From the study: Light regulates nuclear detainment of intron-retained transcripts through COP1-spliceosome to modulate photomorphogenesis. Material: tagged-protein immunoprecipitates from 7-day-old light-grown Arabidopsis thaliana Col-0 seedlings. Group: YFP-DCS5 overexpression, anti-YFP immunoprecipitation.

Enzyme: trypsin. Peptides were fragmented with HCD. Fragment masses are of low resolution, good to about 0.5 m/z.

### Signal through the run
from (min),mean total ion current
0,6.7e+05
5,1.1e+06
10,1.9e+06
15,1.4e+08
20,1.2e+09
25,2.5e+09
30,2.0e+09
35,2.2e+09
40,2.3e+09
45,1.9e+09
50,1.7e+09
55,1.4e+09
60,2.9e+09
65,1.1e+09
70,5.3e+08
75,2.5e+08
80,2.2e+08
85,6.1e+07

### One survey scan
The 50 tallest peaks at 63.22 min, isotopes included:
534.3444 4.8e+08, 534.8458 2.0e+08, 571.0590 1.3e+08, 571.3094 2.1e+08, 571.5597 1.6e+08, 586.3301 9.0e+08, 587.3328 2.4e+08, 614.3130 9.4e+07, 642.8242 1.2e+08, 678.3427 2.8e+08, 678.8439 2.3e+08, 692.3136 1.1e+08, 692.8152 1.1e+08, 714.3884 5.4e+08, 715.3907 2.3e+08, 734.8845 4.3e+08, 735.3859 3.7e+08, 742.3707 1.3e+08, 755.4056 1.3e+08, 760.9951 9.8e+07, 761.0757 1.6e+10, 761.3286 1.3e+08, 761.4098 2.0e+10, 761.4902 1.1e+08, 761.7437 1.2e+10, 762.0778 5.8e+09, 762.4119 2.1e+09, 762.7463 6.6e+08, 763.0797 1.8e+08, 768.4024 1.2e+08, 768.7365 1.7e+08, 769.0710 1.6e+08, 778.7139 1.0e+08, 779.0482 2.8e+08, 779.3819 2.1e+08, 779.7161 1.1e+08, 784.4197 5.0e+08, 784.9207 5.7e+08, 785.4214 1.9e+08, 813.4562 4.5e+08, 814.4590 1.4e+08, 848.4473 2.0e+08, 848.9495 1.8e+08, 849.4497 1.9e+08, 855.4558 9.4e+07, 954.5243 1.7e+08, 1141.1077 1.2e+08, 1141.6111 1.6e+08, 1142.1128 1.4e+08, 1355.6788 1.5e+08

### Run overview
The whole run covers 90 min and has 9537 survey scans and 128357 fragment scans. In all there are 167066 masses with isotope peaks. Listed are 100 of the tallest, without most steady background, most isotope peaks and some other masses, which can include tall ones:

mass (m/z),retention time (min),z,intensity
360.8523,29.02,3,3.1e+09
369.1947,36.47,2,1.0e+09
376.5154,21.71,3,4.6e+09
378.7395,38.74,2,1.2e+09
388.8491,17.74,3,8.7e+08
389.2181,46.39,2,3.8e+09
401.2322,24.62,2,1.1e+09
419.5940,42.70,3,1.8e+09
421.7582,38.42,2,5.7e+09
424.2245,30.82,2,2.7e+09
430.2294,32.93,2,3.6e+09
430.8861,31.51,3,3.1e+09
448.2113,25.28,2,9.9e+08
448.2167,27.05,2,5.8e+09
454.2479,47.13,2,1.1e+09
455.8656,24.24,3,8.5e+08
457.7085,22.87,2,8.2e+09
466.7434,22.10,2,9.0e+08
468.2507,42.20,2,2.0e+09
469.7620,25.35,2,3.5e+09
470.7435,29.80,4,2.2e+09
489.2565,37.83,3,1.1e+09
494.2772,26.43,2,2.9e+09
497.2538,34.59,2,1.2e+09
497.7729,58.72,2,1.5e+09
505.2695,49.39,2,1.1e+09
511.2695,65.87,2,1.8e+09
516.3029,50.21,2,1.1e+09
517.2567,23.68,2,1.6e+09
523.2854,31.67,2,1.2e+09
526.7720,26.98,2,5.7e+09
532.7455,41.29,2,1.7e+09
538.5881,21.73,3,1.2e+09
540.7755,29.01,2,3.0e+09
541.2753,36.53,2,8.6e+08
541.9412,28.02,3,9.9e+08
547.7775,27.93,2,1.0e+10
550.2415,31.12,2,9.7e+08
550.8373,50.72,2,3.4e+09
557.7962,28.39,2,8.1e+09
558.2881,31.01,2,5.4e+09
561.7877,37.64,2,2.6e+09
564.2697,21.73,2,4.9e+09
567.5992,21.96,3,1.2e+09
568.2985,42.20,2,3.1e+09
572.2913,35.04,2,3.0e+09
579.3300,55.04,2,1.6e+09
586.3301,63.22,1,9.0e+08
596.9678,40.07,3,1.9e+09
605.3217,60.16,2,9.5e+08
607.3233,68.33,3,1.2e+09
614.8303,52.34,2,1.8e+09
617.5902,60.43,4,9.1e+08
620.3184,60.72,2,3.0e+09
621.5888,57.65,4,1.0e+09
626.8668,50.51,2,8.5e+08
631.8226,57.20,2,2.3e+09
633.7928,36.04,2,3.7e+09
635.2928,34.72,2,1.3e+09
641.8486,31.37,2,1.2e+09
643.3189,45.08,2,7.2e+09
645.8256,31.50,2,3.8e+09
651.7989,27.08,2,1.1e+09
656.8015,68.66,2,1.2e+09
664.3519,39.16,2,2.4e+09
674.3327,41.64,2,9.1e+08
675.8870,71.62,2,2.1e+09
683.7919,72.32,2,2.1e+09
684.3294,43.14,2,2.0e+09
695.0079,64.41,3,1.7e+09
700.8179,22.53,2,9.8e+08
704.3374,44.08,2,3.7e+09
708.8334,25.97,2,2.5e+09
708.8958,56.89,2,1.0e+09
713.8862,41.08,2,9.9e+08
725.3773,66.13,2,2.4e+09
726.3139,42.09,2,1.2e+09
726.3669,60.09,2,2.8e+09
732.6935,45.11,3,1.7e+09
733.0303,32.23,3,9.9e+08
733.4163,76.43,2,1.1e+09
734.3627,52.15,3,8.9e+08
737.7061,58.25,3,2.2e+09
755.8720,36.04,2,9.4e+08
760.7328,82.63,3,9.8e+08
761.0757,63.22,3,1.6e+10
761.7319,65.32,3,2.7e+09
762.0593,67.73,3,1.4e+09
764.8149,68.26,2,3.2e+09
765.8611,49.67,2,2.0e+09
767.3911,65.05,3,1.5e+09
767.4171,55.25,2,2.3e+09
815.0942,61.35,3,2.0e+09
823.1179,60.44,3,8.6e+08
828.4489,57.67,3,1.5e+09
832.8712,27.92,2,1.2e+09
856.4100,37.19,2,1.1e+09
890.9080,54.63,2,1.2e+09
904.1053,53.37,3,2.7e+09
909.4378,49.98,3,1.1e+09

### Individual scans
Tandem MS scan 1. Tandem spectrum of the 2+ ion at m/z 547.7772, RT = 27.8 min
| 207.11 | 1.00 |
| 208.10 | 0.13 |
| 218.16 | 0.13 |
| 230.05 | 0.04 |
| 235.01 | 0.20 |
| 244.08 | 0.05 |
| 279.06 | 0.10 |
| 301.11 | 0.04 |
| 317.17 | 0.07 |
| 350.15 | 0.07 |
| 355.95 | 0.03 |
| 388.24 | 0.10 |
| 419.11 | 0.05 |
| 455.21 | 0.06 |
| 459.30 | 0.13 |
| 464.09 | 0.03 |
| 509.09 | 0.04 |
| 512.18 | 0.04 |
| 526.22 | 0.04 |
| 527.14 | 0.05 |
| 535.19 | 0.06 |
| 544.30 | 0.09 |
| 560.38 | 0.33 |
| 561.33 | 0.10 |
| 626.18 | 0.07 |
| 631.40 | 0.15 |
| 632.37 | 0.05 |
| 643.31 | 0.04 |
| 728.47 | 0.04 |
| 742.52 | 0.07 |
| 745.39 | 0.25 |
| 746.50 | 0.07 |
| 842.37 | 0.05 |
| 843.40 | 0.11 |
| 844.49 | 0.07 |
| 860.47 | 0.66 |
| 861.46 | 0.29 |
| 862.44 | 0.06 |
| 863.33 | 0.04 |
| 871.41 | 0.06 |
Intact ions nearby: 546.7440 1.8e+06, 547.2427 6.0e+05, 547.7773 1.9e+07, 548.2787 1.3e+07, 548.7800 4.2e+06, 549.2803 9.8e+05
Hits:
#1 AYDNAVSAVGK (99%)
Source protein: TOG domain-containing protein (AN1_LOCUS22780, A0A654G2K9)
Explained peaks: 207.11 [a2], 235.01 [b2], 350.15 [b3], 464.09 [b4], 535.19 [b5], 560.38 [y6], 561.33 [y6 iso1], 631.40 [y7], 632.37 [y7 iso1], 728.47 [y8-NH3], 745.39 [y8], 746.50 [y8 iso1], 842.37 [y9-H2O], 843.40 [y9-NH3], 844.49 [y9-NH3 iso1], 860.47 [y9], 861.46 [y9 iso1]

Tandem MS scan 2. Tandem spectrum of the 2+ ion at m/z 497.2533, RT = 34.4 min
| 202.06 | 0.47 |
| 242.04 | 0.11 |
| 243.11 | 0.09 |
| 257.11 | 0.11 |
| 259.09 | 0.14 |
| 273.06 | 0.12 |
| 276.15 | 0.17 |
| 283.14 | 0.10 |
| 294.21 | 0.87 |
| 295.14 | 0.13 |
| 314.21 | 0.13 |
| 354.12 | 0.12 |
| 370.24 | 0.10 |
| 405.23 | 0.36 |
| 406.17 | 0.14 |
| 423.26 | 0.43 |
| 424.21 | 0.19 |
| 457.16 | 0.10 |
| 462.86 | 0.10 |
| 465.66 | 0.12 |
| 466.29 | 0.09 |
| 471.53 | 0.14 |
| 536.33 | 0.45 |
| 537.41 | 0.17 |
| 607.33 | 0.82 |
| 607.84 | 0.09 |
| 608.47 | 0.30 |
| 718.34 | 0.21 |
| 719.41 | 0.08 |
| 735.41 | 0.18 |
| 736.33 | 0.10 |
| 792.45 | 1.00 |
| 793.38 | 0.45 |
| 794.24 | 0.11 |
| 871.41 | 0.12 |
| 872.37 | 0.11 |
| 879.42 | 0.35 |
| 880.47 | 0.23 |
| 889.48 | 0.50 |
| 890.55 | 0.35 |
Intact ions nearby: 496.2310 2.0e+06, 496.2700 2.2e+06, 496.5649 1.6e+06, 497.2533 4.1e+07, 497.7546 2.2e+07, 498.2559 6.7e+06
Hits:
#1 NSGQALEFK (90%)
#2 NSGQAIEFK (5%)
The I/L forms fit the peaks equally well.
Source protein: Pre-mRNA-splicing factor SLU7-B (SMP2, O23174) (or a close relative)
Explained peaks, assuming the first: 202.06 [b2], 242.04 [b3-NH3], 259.09 [b3], 276.15 [y2-H2O], 294.21 [y2], 370.24 [b4-NH3], 405.23 [y3-H2O], 423.26 [y3], 536.33 [y4], 537.41 [y4 iso1], 607.33 [y5], 718.34 [y6-NH3], 719.41 [y6-NH3 iso1], 735.41 [y6], 736.33 [y6 iso1], 792.45 [y7], 793.38 [y7 iso1], 879.42 [y8], 880.47 [y8 iso1]

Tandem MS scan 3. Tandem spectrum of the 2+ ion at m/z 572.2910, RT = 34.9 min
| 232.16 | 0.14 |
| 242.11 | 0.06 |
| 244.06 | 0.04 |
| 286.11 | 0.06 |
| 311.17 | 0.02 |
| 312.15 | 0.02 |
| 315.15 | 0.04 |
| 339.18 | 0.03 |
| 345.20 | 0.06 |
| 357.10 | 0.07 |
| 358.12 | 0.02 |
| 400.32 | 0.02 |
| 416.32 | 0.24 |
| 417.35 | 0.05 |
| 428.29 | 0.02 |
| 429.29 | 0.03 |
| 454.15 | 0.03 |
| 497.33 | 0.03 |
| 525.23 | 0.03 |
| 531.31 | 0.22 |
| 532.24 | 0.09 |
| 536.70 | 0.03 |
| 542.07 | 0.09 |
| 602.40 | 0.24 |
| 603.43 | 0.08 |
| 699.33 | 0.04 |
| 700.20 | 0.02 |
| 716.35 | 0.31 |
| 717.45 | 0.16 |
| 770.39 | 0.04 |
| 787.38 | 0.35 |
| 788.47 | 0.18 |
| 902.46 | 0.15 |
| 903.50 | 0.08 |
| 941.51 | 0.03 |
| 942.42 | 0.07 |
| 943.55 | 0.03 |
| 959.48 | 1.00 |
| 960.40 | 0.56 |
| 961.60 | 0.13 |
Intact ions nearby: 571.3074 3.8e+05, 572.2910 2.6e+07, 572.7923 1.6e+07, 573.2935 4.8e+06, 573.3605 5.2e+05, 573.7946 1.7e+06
Hits:
#1 ALGDANADAIGR (99%)
Source protein: Ribulose bisphosphate carboxylase/oxygenase activase, chloroplastic (RCA, P10896)
Explained peaks: 232.16 [y2], 242.11 [b3], 339.18 [b4-H2O], 345.20 [y3], 357.10 [b4], 358.12 [b4 iso1], 416.32 [y4], 417.35 [y4 iso1], 428.29 [b5], 525.23 [b6-NH3], 531.31 [y5], 532.24 [y5 iso1], 536.70 [y11^2], 602.40 [y6], 603.43 [y6 iso1], 699.33 [y7-NH3], 700.20 [y7-NH3 iso1], 716.35 [y7], 717.45 [y7 iso1], 770.39 [y8-NH3], 787.38 [y8], 788.47 [y8 iso1], 902.46 [y9], 903.50 [y9 iso1], 942.42 [y10-NH3], 943.55 [y10-NH3 iso1], 959.48 [y10], 960.40 [y10 iso1]

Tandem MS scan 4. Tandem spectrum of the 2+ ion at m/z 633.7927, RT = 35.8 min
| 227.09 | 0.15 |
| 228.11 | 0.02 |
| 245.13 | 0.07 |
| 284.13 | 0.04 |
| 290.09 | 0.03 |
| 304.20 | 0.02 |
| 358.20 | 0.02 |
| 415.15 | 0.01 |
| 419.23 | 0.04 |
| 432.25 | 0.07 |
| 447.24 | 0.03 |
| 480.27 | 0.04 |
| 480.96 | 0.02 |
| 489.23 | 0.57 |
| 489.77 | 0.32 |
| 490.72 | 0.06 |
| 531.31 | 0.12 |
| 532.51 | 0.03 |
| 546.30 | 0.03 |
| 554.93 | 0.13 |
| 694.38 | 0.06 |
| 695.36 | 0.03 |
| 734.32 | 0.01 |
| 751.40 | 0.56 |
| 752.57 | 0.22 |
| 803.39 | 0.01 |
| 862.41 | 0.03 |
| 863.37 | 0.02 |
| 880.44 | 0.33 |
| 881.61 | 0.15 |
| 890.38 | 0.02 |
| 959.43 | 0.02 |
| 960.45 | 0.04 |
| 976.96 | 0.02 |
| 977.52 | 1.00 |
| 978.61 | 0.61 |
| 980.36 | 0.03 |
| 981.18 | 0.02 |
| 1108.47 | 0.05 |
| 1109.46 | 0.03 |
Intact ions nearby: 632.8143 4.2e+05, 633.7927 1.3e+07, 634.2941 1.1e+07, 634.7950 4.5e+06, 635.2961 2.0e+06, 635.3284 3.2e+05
Hits:
#1 SAMPEGYVQER (99%)
Source protein: Green fluorescent protein (GFP, P42212, Aequorea victoria)
Explained peaks: 290.09 [b3], 304.20 [y2], 432.25 [y3], 480.27 [y8-H2O^2], 489.23 [y8^2], 531.31 [y4], 554.93 [y9^2], 694.38 [y5], 695.36 [y5 iso1], 734.32 [y6-NH3], 751.40 [y6], 752.57 [y6 iso1], 862.41 [y7-H2O], 880.44 [y7], 881.61 [y7 iso1], 959.43 [y8-H2O], 960.45 [y8-NH3], 977.52 [y8], 978.61 [y8 iso1], 1108.47 [y9], 1109.46 [y9 iso1]

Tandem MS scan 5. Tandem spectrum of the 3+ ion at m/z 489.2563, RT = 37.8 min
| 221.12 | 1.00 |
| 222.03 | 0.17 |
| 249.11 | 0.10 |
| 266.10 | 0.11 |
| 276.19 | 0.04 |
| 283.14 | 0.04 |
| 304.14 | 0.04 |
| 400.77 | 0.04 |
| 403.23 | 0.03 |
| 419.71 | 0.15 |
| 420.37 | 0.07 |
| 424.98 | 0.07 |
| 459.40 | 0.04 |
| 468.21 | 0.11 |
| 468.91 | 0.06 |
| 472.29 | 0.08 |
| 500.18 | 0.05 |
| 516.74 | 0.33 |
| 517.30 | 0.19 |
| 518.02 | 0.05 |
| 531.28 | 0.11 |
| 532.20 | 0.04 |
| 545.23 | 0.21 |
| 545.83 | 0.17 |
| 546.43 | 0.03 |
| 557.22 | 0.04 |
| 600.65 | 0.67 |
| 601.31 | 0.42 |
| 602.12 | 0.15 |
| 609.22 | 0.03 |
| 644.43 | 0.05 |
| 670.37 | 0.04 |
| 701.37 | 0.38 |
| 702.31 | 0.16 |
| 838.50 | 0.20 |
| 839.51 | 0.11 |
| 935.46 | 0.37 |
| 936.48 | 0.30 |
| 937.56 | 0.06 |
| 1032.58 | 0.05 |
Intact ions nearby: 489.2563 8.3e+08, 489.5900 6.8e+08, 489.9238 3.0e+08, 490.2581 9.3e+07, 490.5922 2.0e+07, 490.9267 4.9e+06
Hits:
#1 TFQGPPHGIQVER (99%)
Source protein: Ribulose bisphosphate carboxylase large chain (rbcL, O03042)
Explained peaks: 221.12 [a2], 249.11 [b2], 266.10 [y4^2 or b5^2], 304.14 [y2], 403.23 [y3], 419.71 [y7^2], 468.21 [y8^2 or b9^2], 516.74 [y9^2], 531.28 [y4 or b5], 545.23 [y10^2], 609.22 [y11^2], 644.43 [y5], 701.37 [y6], 702.31 [y6 iso1], 838.50 [y7], 839.51 [y7 iso1], 935.46 [y8 or b9], 1032.58 [y9]

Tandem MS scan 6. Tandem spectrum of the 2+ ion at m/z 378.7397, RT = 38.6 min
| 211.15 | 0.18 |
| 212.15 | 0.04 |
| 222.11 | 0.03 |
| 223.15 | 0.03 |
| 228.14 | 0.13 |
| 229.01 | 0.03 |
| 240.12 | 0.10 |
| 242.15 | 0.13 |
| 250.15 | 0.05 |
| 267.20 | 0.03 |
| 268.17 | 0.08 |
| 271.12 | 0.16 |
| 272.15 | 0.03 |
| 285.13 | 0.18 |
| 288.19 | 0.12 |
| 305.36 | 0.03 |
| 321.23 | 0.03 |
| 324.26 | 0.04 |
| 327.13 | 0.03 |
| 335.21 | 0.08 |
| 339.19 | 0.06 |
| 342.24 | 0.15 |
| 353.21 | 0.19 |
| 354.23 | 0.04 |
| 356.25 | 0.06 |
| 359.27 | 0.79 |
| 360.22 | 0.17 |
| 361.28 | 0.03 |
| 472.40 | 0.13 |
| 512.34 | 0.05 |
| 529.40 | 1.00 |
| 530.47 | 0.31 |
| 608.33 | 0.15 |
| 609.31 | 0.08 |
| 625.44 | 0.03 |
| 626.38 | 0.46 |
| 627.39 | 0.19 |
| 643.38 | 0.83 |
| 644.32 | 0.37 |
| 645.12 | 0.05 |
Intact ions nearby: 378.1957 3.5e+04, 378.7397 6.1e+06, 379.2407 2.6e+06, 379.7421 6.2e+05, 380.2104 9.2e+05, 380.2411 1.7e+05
Hits:
#1 LNGIALR (99%)
Source protein: Glyceraldehyde-3-phosphate dehydrogenase GAPA1, chloroplastic (GAPA1, P25856) (or a close relative)
Explained peaks: 211.15 [b2-NH3], 228.14 [b2], 267.20 [b3-H2O], 268.17 [b3-NH3], 271.12 [y2-NH3], 285.13 [b3], 288.19 [y2], 342.24 [y3-NH3], 359.27 [y3], 360.22 [y3 iso1], 472.40 [y4], 512.34 [y5-NH3], 529.40 [y5], 530.47 [y5 iso1], 626.38 [y6-NH3], 627.39 [y6-NH3 iso1], 643.38 [y6], 644.32 [y6 iso1]

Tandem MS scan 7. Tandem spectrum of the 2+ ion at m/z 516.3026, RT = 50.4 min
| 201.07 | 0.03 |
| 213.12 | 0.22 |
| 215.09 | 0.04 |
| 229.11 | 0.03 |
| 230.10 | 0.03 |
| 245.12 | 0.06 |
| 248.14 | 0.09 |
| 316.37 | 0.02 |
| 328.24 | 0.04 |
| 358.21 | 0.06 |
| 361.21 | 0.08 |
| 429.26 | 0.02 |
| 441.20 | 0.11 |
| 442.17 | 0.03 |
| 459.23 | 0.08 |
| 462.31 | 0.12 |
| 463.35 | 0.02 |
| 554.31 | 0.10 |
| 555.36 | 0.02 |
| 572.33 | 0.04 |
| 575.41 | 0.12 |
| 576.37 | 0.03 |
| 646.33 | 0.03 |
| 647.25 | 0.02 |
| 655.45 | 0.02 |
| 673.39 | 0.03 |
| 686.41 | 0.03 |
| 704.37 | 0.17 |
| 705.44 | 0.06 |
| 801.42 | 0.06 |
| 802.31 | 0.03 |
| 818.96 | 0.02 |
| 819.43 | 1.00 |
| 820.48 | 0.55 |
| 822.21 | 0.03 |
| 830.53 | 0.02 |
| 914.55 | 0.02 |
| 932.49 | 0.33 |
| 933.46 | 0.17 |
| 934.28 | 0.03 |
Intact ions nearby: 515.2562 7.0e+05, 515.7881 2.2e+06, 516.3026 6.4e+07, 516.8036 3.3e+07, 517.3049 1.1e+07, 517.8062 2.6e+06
Hits:
#1 VLDELTLTK (99%)
Source protein: Keratin, type I cytoskeletal 10 (KRT10, P13645, Homo sapiens) (or a close relative), a common contaminant
Explained peaks: 213.12 [b2], 248.14 [y2], 328.24 [b3], 361.21 [y3], 462.31 [y4], 463.35 [y4 iso1], 575.41 [y5], 576.37 [y5 iso1], 686.41 [y6-H2O], 704.37 [y6], 705.44 [y6 iso1], 801.42 [y7-H2O], 819.43 [y7], 820.48 [y7 iso1], 914.55 [y8-H2O], 932.49 [y8], 933.46 [y8 iso1]

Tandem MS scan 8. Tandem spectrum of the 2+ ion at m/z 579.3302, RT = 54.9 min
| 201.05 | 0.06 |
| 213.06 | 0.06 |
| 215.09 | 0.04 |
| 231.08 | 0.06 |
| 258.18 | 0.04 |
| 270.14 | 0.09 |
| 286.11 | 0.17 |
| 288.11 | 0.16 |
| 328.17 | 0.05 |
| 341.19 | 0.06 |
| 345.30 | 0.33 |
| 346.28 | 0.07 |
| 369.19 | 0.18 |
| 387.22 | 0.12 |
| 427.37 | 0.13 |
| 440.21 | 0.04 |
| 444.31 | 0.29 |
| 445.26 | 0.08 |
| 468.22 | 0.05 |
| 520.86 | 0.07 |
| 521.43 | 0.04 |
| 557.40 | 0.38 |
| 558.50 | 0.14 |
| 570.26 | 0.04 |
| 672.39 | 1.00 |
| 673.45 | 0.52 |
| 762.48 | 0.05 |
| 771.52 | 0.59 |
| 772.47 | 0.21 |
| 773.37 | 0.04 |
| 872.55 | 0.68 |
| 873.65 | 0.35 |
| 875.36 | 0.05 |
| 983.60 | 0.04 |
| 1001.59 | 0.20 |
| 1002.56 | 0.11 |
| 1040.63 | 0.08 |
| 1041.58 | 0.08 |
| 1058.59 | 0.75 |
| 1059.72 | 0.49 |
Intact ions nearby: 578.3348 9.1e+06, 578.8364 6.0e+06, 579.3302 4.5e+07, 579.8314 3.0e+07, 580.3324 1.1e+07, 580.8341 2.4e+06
Hits:
#1 VGETVDLVGLR (99%)
Source protein: Elongation factor Tu, chloroplastic (TUFA, P17745)
Explained peaks: 258.18 [a3], 270.14 [y2-H2O], 286.11 [b3], 288.11 [y2], 328.17 [y3-NH3], 345.30 [y3], 369.19 [b4-H2O], 387.22 [b4], 427.37 [y4-NH3], 444.31 [y4], 445.26 [y4 iso1], 468.22 [b5-H2O], 520.86 [y10-H2O^2], 557.40 [y5], 558.50 [y5 iso1], 570.26 [precursor-H2O^2], 672.39 [y6], 673.45 [y6 iso1], 771.52 [y7], 772.47 [y7 iso1], 872.55 [y8], 873.65 [y8 iso1], 1001.59 [y9], 1002.56 [y9 iso1], 1040.63 [y10-H2O], 1058.59 [y10], 1059.72 [y10 iso1]

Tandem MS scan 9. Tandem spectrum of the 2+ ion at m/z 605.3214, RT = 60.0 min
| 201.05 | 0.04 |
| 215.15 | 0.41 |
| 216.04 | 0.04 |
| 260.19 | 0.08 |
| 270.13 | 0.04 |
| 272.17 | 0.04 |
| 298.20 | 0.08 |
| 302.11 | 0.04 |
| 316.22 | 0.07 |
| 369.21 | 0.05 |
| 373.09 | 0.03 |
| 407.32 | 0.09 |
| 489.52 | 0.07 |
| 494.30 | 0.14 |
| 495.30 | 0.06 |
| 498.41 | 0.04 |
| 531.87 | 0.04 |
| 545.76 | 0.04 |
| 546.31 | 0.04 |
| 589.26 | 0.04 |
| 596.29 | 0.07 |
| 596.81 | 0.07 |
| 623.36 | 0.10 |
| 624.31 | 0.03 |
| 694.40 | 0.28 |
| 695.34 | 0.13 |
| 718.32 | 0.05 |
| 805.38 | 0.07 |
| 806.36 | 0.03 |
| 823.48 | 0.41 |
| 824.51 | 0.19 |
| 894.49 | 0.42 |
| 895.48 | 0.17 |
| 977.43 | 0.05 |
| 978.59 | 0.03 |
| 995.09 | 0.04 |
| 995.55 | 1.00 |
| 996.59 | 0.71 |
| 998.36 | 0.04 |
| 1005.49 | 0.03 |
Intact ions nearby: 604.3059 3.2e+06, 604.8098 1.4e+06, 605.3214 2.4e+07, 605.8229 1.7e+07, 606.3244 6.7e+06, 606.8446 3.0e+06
Hits:
#1 TLTAEAESFLK (99%)
Source protein: ATP synthase subunit alpha, chloroplastic (atpA, P56757)
Explained peaks: 215.15 [b2], 260.19 [y2], 298.20 [b3-H2O], 316.22 [b3], 369.21 [b4-H2O], 407.32 [y3], 494.30 [y4], 495.30 [y4 iso1], 623.36 [y5], 624.31 [y5 iso1], 694.40 [y6], 695.34 [y6 iso1], 805.38 [y7-H2O], 823.48 [y7], 824.51 [y7 iso1], 894.49 [y8], 895.48 [y8 iso1], 977.43 [y9-H2O], 995.55 [y9], 996.59 [y9 iso1]

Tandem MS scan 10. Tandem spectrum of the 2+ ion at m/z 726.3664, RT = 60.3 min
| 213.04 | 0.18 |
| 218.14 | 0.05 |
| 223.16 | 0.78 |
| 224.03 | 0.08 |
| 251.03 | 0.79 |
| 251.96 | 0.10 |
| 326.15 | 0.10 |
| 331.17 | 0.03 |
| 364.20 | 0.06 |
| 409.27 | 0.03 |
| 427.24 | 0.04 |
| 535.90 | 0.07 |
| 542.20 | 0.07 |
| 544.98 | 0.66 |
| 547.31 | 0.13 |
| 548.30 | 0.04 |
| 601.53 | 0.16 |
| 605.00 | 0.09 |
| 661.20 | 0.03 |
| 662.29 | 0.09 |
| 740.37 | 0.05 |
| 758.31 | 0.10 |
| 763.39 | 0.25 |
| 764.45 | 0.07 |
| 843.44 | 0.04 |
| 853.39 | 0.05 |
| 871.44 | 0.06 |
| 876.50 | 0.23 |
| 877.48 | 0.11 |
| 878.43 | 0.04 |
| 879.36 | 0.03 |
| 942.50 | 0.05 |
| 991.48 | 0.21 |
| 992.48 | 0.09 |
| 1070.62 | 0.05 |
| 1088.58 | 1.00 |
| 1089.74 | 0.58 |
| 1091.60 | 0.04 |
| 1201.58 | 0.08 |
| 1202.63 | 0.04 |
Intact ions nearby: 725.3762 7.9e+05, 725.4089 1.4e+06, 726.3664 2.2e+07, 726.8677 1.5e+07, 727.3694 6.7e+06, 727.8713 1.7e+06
Hits:
#1 SYLPDLTDSELAK (99%)
Source protein: Ribulose bisphosphate carboxylase small subunit 1A, chloroplastic (RBCS-1A, P10795)
Explained peaks: 218.14 [y2], 223.16 [a2], 251.03 [b2], 331.17 [y3], 364.20 [b3], 535.90 [y10-H2O^2], 544.98 [y10^2], 547.31 [y5], 601.53 [y11^2], 662.29 [y6], 763.39 [y7], 764.45 [y7 iso1], 876.50 [y8], 877.48 [y8 iso1], 991.48 [y9], 992.48 [b9], 1070.62 [y10-H2O], 1088.58 [y10], 1089.74 [y10 iso1], 1201.58 [y11], 1202.63 [y11 iso1]

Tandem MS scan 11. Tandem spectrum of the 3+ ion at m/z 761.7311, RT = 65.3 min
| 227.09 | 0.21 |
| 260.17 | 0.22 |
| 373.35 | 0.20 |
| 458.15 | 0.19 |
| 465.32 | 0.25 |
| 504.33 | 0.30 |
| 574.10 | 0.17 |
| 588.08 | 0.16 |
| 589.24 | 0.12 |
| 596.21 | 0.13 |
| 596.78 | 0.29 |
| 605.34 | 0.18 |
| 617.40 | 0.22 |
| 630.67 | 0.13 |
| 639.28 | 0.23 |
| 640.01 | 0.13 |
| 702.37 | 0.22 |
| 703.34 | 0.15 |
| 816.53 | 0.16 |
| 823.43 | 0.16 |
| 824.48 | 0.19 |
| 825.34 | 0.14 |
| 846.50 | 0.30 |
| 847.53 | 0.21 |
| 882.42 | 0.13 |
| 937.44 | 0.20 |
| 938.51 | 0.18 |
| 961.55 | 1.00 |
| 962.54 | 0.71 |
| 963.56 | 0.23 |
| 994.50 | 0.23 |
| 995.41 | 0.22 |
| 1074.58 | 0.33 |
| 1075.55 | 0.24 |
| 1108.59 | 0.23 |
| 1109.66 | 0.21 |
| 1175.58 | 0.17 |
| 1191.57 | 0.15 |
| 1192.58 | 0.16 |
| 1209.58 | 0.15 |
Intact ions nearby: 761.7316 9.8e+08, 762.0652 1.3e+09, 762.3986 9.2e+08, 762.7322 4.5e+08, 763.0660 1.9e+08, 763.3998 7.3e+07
Hits:
#1 IITHPNFNGNTLDNDIMLIK (99%)
Source protein: Trypsin (P00761, Sus scrofa), a common contaminant
Explained peaks: 227.09 [b2], 260.17 [y2], 373.35 [y3], 465.32 [b4], 504.33 [y4], 596.78 [b11-NH3^2 or b11-H2O^2], 605.34 [b11^2], 617.40 [y5], 823.43 [b7], 846.50 [y7], 847.53 [y7 iso1], 937.44 [b8], 961.55 [y8], 962.54 [y8 iso1], 994.50 [b9], 1074.58 [y9], 1075.55 [y9 iso1], 1108.59 [b10], 1175.58 [y10], 1191.57 [b11-H2O], 1192.58 [b11-NH3], 1209.58 [b11]

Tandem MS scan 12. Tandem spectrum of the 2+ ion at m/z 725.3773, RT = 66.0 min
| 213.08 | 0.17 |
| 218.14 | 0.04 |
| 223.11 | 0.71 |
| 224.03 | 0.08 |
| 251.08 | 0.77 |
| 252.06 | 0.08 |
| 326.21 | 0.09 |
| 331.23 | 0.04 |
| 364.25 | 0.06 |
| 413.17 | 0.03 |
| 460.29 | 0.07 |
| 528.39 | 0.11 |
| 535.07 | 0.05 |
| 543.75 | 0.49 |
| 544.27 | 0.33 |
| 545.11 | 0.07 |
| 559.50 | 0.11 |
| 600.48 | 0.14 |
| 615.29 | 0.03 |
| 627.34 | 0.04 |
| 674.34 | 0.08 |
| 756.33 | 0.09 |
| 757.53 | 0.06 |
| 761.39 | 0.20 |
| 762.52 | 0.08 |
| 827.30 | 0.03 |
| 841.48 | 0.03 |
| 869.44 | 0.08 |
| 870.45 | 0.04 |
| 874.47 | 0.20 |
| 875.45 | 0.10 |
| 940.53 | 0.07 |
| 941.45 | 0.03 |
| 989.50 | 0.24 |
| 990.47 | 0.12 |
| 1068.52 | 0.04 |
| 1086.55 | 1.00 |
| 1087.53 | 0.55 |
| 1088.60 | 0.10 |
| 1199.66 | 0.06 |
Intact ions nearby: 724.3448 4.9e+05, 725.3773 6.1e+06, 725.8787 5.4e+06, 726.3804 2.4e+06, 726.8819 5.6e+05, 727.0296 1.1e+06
Hits:
#1 SYLPDLSDVELAK (99%)
Source protein: Ribulose bisphosphate carboxylase small subunit 2B, chloroplastic (RBCS-2B, P10797) (or a close relative)
Explained peaks: 218.14 [y2], 223.11 [a2], 251.08 [b2], 331.23 [y3], 364.25 [b3], 460.29 [y4], 543.75 [y10^2], 559.50 [y5], 600.48 [y11^2], 674.34 [y6], 761.39 [y7], 762.52 [y7 iso1], 874.47 [y8], 875.45 [y8 iso1], 989.50 [y9], 990.47 [b9], 1068.52 [y10-H2O], 1086.55 [y10], 1087.53 [y10 iso1], 1199.66 [y11]

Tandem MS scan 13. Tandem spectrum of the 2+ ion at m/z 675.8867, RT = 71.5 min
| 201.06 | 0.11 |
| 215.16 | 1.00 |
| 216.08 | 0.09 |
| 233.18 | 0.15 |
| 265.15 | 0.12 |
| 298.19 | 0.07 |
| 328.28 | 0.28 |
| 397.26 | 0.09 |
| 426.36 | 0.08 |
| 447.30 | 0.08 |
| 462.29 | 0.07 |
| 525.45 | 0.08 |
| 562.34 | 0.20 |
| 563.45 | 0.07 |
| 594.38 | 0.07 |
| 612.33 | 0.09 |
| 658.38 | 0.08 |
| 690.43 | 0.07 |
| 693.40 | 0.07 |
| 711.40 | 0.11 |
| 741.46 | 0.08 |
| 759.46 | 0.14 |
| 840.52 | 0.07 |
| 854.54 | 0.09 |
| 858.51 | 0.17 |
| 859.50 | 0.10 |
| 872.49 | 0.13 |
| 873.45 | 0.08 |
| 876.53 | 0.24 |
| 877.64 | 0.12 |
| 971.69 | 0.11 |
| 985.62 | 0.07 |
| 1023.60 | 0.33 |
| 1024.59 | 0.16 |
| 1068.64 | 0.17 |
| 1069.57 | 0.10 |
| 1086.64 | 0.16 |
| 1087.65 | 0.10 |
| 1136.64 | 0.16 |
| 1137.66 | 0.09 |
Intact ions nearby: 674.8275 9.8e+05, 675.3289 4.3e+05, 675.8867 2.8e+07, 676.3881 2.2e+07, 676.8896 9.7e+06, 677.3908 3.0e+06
Hits:
#1 TLLFGEKPVTVF (99%)
Source protein: Glyceraldehyde-3-phosphate dehydrogenase GAPC2, cytosolic (GAPC2, Q9FX54) (or a close relative)
Explained peaks: 215.16 [b2], 265.15 [y2], 328.28 [b3], 562.34 [y5], 563.45 [y5 iso1], 690.43 [y6], 858.51 [y8-H2O or a8], 876.53 [y8], 877.64 [y8 iso1], 985.62 [b9], 1023.60 [y9], 1024.59 [y9 iso1], 1068.64 [b10-H2O], 1086.64 [b10], 1087.65 [b10 iso1], 1136.64 [y10], 1137.66 [y10 iso1]

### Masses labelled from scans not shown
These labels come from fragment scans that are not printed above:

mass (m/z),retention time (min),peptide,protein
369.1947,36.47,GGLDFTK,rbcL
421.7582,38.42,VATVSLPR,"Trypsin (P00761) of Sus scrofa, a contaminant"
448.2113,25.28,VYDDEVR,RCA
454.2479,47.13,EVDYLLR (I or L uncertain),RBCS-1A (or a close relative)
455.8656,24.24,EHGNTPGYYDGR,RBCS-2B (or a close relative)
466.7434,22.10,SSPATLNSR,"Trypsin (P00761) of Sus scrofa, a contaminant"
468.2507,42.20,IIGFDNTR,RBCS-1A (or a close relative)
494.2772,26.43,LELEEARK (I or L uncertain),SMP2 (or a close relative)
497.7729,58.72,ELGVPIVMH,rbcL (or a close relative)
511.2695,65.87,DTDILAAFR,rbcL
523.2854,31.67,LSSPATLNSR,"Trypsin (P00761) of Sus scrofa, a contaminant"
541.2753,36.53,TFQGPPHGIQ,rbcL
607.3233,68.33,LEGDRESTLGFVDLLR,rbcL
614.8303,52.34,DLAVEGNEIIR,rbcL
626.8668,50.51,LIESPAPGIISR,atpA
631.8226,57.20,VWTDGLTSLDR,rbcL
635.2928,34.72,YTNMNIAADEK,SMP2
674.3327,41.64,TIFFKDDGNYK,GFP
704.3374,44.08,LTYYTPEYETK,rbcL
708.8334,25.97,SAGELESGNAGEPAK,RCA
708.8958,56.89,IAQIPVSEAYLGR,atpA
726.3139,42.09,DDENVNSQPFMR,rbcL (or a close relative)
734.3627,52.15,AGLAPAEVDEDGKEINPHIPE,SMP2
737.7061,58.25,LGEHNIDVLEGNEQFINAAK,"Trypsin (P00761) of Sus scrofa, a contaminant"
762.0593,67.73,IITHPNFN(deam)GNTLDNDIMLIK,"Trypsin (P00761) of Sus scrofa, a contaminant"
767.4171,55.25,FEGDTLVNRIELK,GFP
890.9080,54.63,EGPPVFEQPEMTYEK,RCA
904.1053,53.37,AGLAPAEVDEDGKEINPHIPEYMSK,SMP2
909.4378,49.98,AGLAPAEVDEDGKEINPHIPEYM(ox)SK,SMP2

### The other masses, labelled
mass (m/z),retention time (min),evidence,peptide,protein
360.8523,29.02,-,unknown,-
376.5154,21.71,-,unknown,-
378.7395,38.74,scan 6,LNGIALR,GAPA1 (or a close relative)
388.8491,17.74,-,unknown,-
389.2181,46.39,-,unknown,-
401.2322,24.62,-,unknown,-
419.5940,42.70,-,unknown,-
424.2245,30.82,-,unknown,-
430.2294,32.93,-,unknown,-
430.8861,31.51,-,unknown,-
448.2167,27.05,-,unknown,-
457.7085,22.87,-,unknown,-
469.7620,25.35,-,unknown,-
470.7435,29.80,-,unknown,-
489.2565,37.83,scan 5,TFQGPPHGIQVER,rbcL
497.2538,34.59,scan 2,NSGQALEFK,SMP2 (or a close relative)
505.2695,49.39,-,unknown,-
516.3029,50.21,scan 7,VLDELTLTK,"KRT10 of Homo sapiens (or a close relative), a contaminant"
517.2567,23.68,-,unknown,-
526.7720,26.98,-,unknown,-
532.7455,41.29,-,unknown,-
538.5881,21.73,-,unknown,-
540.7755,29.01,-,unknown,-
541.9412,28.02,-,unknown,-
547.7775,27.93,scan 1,AYDNAVSAVGK,TOG domain-containing protein (A0A654G2K9)
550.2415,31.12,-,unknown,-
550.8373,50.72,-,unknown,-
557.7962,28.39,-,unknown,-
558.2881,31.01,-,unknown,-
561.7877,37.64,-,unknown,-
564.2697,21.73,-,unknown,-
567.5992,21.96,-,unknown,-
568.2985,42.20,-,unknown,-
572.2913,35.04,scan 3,ALGDANADAIGR,RCA
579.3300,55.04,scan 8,VGETVDLVGLR,TUFA
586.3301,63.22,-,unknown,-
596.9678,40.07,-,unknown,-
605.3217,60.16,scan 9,TLTAEAESFLK,atpA
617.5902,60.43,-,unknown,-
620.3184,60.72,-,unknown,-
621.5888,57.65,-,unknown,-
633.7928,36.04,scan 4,SAMPEGYVQER,GFP
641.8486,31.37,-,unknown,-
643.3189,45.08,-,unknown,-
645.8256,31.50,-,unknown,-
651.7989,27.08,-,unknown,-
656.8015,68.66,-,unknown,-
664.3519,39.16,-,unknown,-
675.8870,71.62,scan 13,TLLFGEKPVTVF,GAPC2 (or a close relative)
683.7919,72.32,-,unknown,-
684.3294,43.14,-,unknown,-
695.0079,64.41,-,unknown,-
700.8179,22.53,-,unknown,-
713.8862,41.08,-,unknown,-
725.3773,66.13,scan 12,SYLPDLSDVELAK,RBCS-2B (or a close relative)
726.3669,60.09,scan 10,SYLPDLTDSELAK,RBCS-1A
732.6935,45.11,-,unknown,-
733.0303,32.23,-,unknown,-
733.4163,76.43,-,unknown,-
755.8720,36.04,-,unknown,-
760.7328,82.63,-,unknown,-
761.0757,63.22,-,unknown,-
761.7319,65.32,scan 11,IITHPNFNGNTLDNDIMLIK,"Trypsin (P00761) of Sus scrofa, a contaminant"
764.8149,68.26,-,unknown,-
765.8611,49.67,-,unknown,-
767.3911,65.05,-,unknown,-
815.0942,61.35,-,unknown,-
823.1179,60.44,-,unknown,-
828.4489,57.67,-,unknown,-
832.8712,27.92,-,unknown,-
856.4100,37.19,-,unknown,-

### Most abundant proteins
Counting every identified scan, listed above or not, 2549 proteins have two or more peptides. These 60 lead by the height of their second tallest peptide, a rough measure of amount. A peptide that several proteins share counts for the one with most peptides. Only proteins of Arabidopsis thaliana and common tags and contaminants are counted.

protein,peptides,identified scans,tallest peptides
"Green fluorescent protein (GFP, P42212, Aequorea victoria)",42,158,3.7e+09 3.1e+09 2.3e+09
"Pre-mRNA-splicing factor SLU7-B (SMP2, O23174)",96,331,2.9e+09 2.7e+09 1.3e+09
"Trypsin (P00761, Sus scrofa), a common contaminant",42,198,5.7e+09 2.7e+09 2.2e+09
"Ribulose bisphosphate carboxylase/oxygenase activase, chloroplastic (RCA, P10896)",99,336,3.0e+09 2.5e+09 1.2e+09
"Ribulose bisphosphate carboxylase large chain (rbcL, O03042)",90,350,3.7e+09 2.3e+09 1.8e+09
"Ribulose bisphosphate carboxylase small subunit 1A, chloroplastic (RBCS-1A, P10795)",34,91,2.8e+09 2.0e+09 1.1e+09
"Glyceraldehyde-3-phosphate dehydrogenase GAPA1, chloroplastic (GAPA1, P25856)",67,203,1.2e+09 1.2e+09 7.1e+08
"Keratin, type I cytoskeletal 10 (KRT10, P13645, Homo sapiens), a common contaminant",58,215,2.7e+09 1.1e+09 6.4e+08
"ATP synthase subunit alpha, chloroplastic (atpA, P56757)",63,161,1.0e+09 9.5e+08 8.5e+08
"Ribulose bisphosphate carboxylase small subunit 2B, chloroplastic (RBCS-2B, P10797) (or a close relative)",23,69,2.4e+09 8.5e+08 7.3e+08
"Keratin, type II cytoskeletal 1 (KRT1, P04264, Homo sapiens), a common contaminant",100,293,1.7e+09 7.5e+08 6.8e+08
"Glyceraldehyde-3-phosphate dehydrogenase GAPC2, cytosolic (GAPC2, Q9FX54)",63,171,2.1e+09 6.9e+08 4.1e+08
"Glyceraldehyde-3-phosphate dehydrogenase GAPB, chloroplastic (GAPB, P25857)",39,126,7.5e+08 6.8e+08 4.8e+08
"ATP synthase subunit beta, chloroplastic (atpB, P19366)",71,229,6.4e+08 5.6e+08 4.0e+08
"Cysteine-rich repeat secretory protein 38 (CRRSP38, Q9LRJ9)",12,21,6.7e+08 5.6e+08 1.6e+08
"Elongation factor 1-alpha 1 (A1, P0DH99)",49,137,1.9e+09 5.5e+08 5.1e+08
"Elongation factor Tu, chloroplastic (TUFA, P17745)",46,143,1.6e+09 4.4e+08 3.8e+08
"Actin-8 (ACT8, Q96293) (or a close relative)",48,130,4.4e+08 4.0e+08 2.0e+08
"Chlorophyll a-b binding protein 2, chloroplastic (LHCB1.1, P0CJ48) (or a close relative)",20,46,4.7e+08 3.7e+08 3.3e+08
"Chlorophyll a-b binding protein CP26, chloroplastic (LHCB5, Q9XF89)",29,73,4.2e+08 3.2e+08 1.5e+08
"Protein CURVATURE THYLAKOID 1A, chloroplastic (CURT1A, O04616)",12,30,4.1e+08 3.2e+08 1.1e+08
"Heat shock 70 kDa protein 1 (HSP70-1, P22953)",58,166,3.4e+08 2.7e+08 1.3e+08
"L-ascorbate peroxidase 1, cytosolic (APX1, Q05431)",36,89,4.6e+08 2.7e+08 8.3e+07
"Keratin, type II cytoskeletal 2 epidermal (KRT2, P35908, Homo sapiens), a common contaminant",62,158,2.9e+08 2.5e+08 1.9e+08
"Beta carbonic anhydrase 2, chloroplastic (BCA2, P42737)",30,82,6.2e+08 2.5e+08 2.1e+08
"Glutamine synthetase, chloroplastic/mitochondrial (GLN2, Q43127)",31,80,2.9e+08 2.4e+08 2.1e+08
"Keratin, type I cytoskeletal 9 (KRT9, P35527, Homo sapiens), a common contaminant",51,143,2.3e+08 2.2e+08 1.8e+08
"Cytochrome f (petA, P56771)",29,59,2.7e+08 2.2e+08 1.0e+08
"Phosphoglycerate kinase 1, chloroplastic (PGK1, Q9LD57)",46,105,2.3e+08 2.0e+08 1.0e+08
"Oxygen-evolving enhancer protein 2-1, chloroplastic (PSBP1, Q42029)",11,25,2.9e+08 2.0e+08 1.0e+07
"Transketolase-1, chloroplastic (TKL-1, Q8RWV0)",56,164,2.4e+08 1.9e+08 1.5e+08
"Protein PLASTID TRANSCRIPTIONALLY ACTIVE 16, chloroplastic (PTAC16, Q9STF2)",39,95,2.1e+08 1.9e+08 1.1e+08
"Glycolate oxidase 1 (GLO1, Q9LRR9)",44,116,2.0e+08 1.8e+08 1.4e+08
"Catalase-2 (CAT2, P25819)",36,108,2.0e+08 1.7e+08 9.1e+07
"Photosystem II 22 kDa protein, chloroplastic (PSBS, Q9XF91)",17,32,2.7e+08 1.7e+08 1.3e+08
"Tubulin beta-3 chain (TUBB3, Q9ASR0)",34,107,4.0e+08 1.6e+08 1.3e+08
"Tubulin alpha-2 chain (TUBA2, B9DGT7)",39,102,3.8e+08 1.6e+08 1.2e+08
"Oxygen-evolving enhancer protein 1-1, chloroplastic (PSBO1, P23321)",26,56,1.8e+08 1.6e+08 1.4e+08
"ATP synthase subunit delta, chloroplastic (ATPD, Q9SSS9)",23,51,1.6e+08 1.6e+08 9.3e+07
"Heat shock protein 90-2 (HSP90-2, P55737)",55,145,1.5e+08 1.5e+08 9.3e+07
"5-methyltetrahydropteroyltriglutamate--homocysteine methyltransferase 1 (MS1, O50008)",54,116,2.7e+08 1.5e+08 1.5e+08
"ATP synthase gamma chain 1, chloroplastic (ATPC1, Q01908)",25,63,3.0e+08 1.5e+08 1.3e+08
"Photosystem II CP43 reaction center protein (psbC, P56778)",21,52,1.6e+08 1.5e+08 1.4e+08
"Chaperonin 60 subunit beta 1, chloroplastic (CPN60B1, P21240)",43,84,2.0e+08 1.4e+08 8.1e+07
"Small ribosomal subunit protein uS3c (rps3, P56798)",18,44,1.8e+08 1.3e+08 6.8e+07
"ATP synthase subunit beta-1, mitochondrial (At5g08670, P83483) (or a close relative)",44,111,2.3e+08 1.2e+08 8.6e+07
"Large ribosomal subunit protein uL6z/uL6y (RPL9B, P49209)",29,102,2.4e+08 1.2e+08 6.6e+07
"Protein CURVATURE THYLAKOID 1B, chloroplastic (CURT1B, Q8LCA1)",11,23,1.2e+08 1.2e+08 1.1e+08
"Chaperone protein ClpC1, chloroplastic (CLPC1, Q9FI56)",77,177,1.6e+08 1.1e+08 1.1e+08
"Eukaryotic initiation factor 4A-1 (EIF4A1, P41376)",37,125,1.2e+08 1.1e+08 7.8e+07
"Beta carbonic anhydrase 1, chloroplastic (BCA1, P27140)",9,24,2.1e+08 1.1e+08 2.8e+07
"Heat shock 70 kDa protein 6, chloroplastic (HSP70-6, Q9STW6)",44,107,1.1e+08 1.0e+08 9.4e+07
"Plasma membrane-associated cation-binding protein 1 (PCAP1, Q96262)",18,55,3.7e+08 9.9e+07 9.6e+07
"Cytochrome b6-f complex iron-sulfur subunit, chloroplastic (petC, Q9ZR03)",23,54,1.2e+08 9.9e+07 5.0e+07
"ATP synthase subunit b, chloroplastic (atpF, P56759)",16,36,1.3e+08 9.6e+07 6.0e+07
"Oxygen-evolving enhancer protein 3-1, chloroplastic (PSBQ1, Q9XFT3)",20,49,1.5e+08 9.5e+07 7.1e+07
"Heat shock protein 90-5, chloroplastic (HSP90-5, Q9SIF2)",50,121,1.8e+08 9.4e+07 4.8e+07
"Plastid-lipid-associated protein 6, chloroplastic (PAP6, Q9LW57)",15,37,9.9e+07 9.4e+07 8.6e+07
"Large ribosomal subunit protein uL14x/uL14z/uL14y (RPL23A, P49690)",7,18,2.3e+08 9.3e+07 5.4e+07
"S-adenosylmethionine synthase 3 (METK3, Q9SJL8)",48,124,1.0e+08 9.2e+07 6.4e+07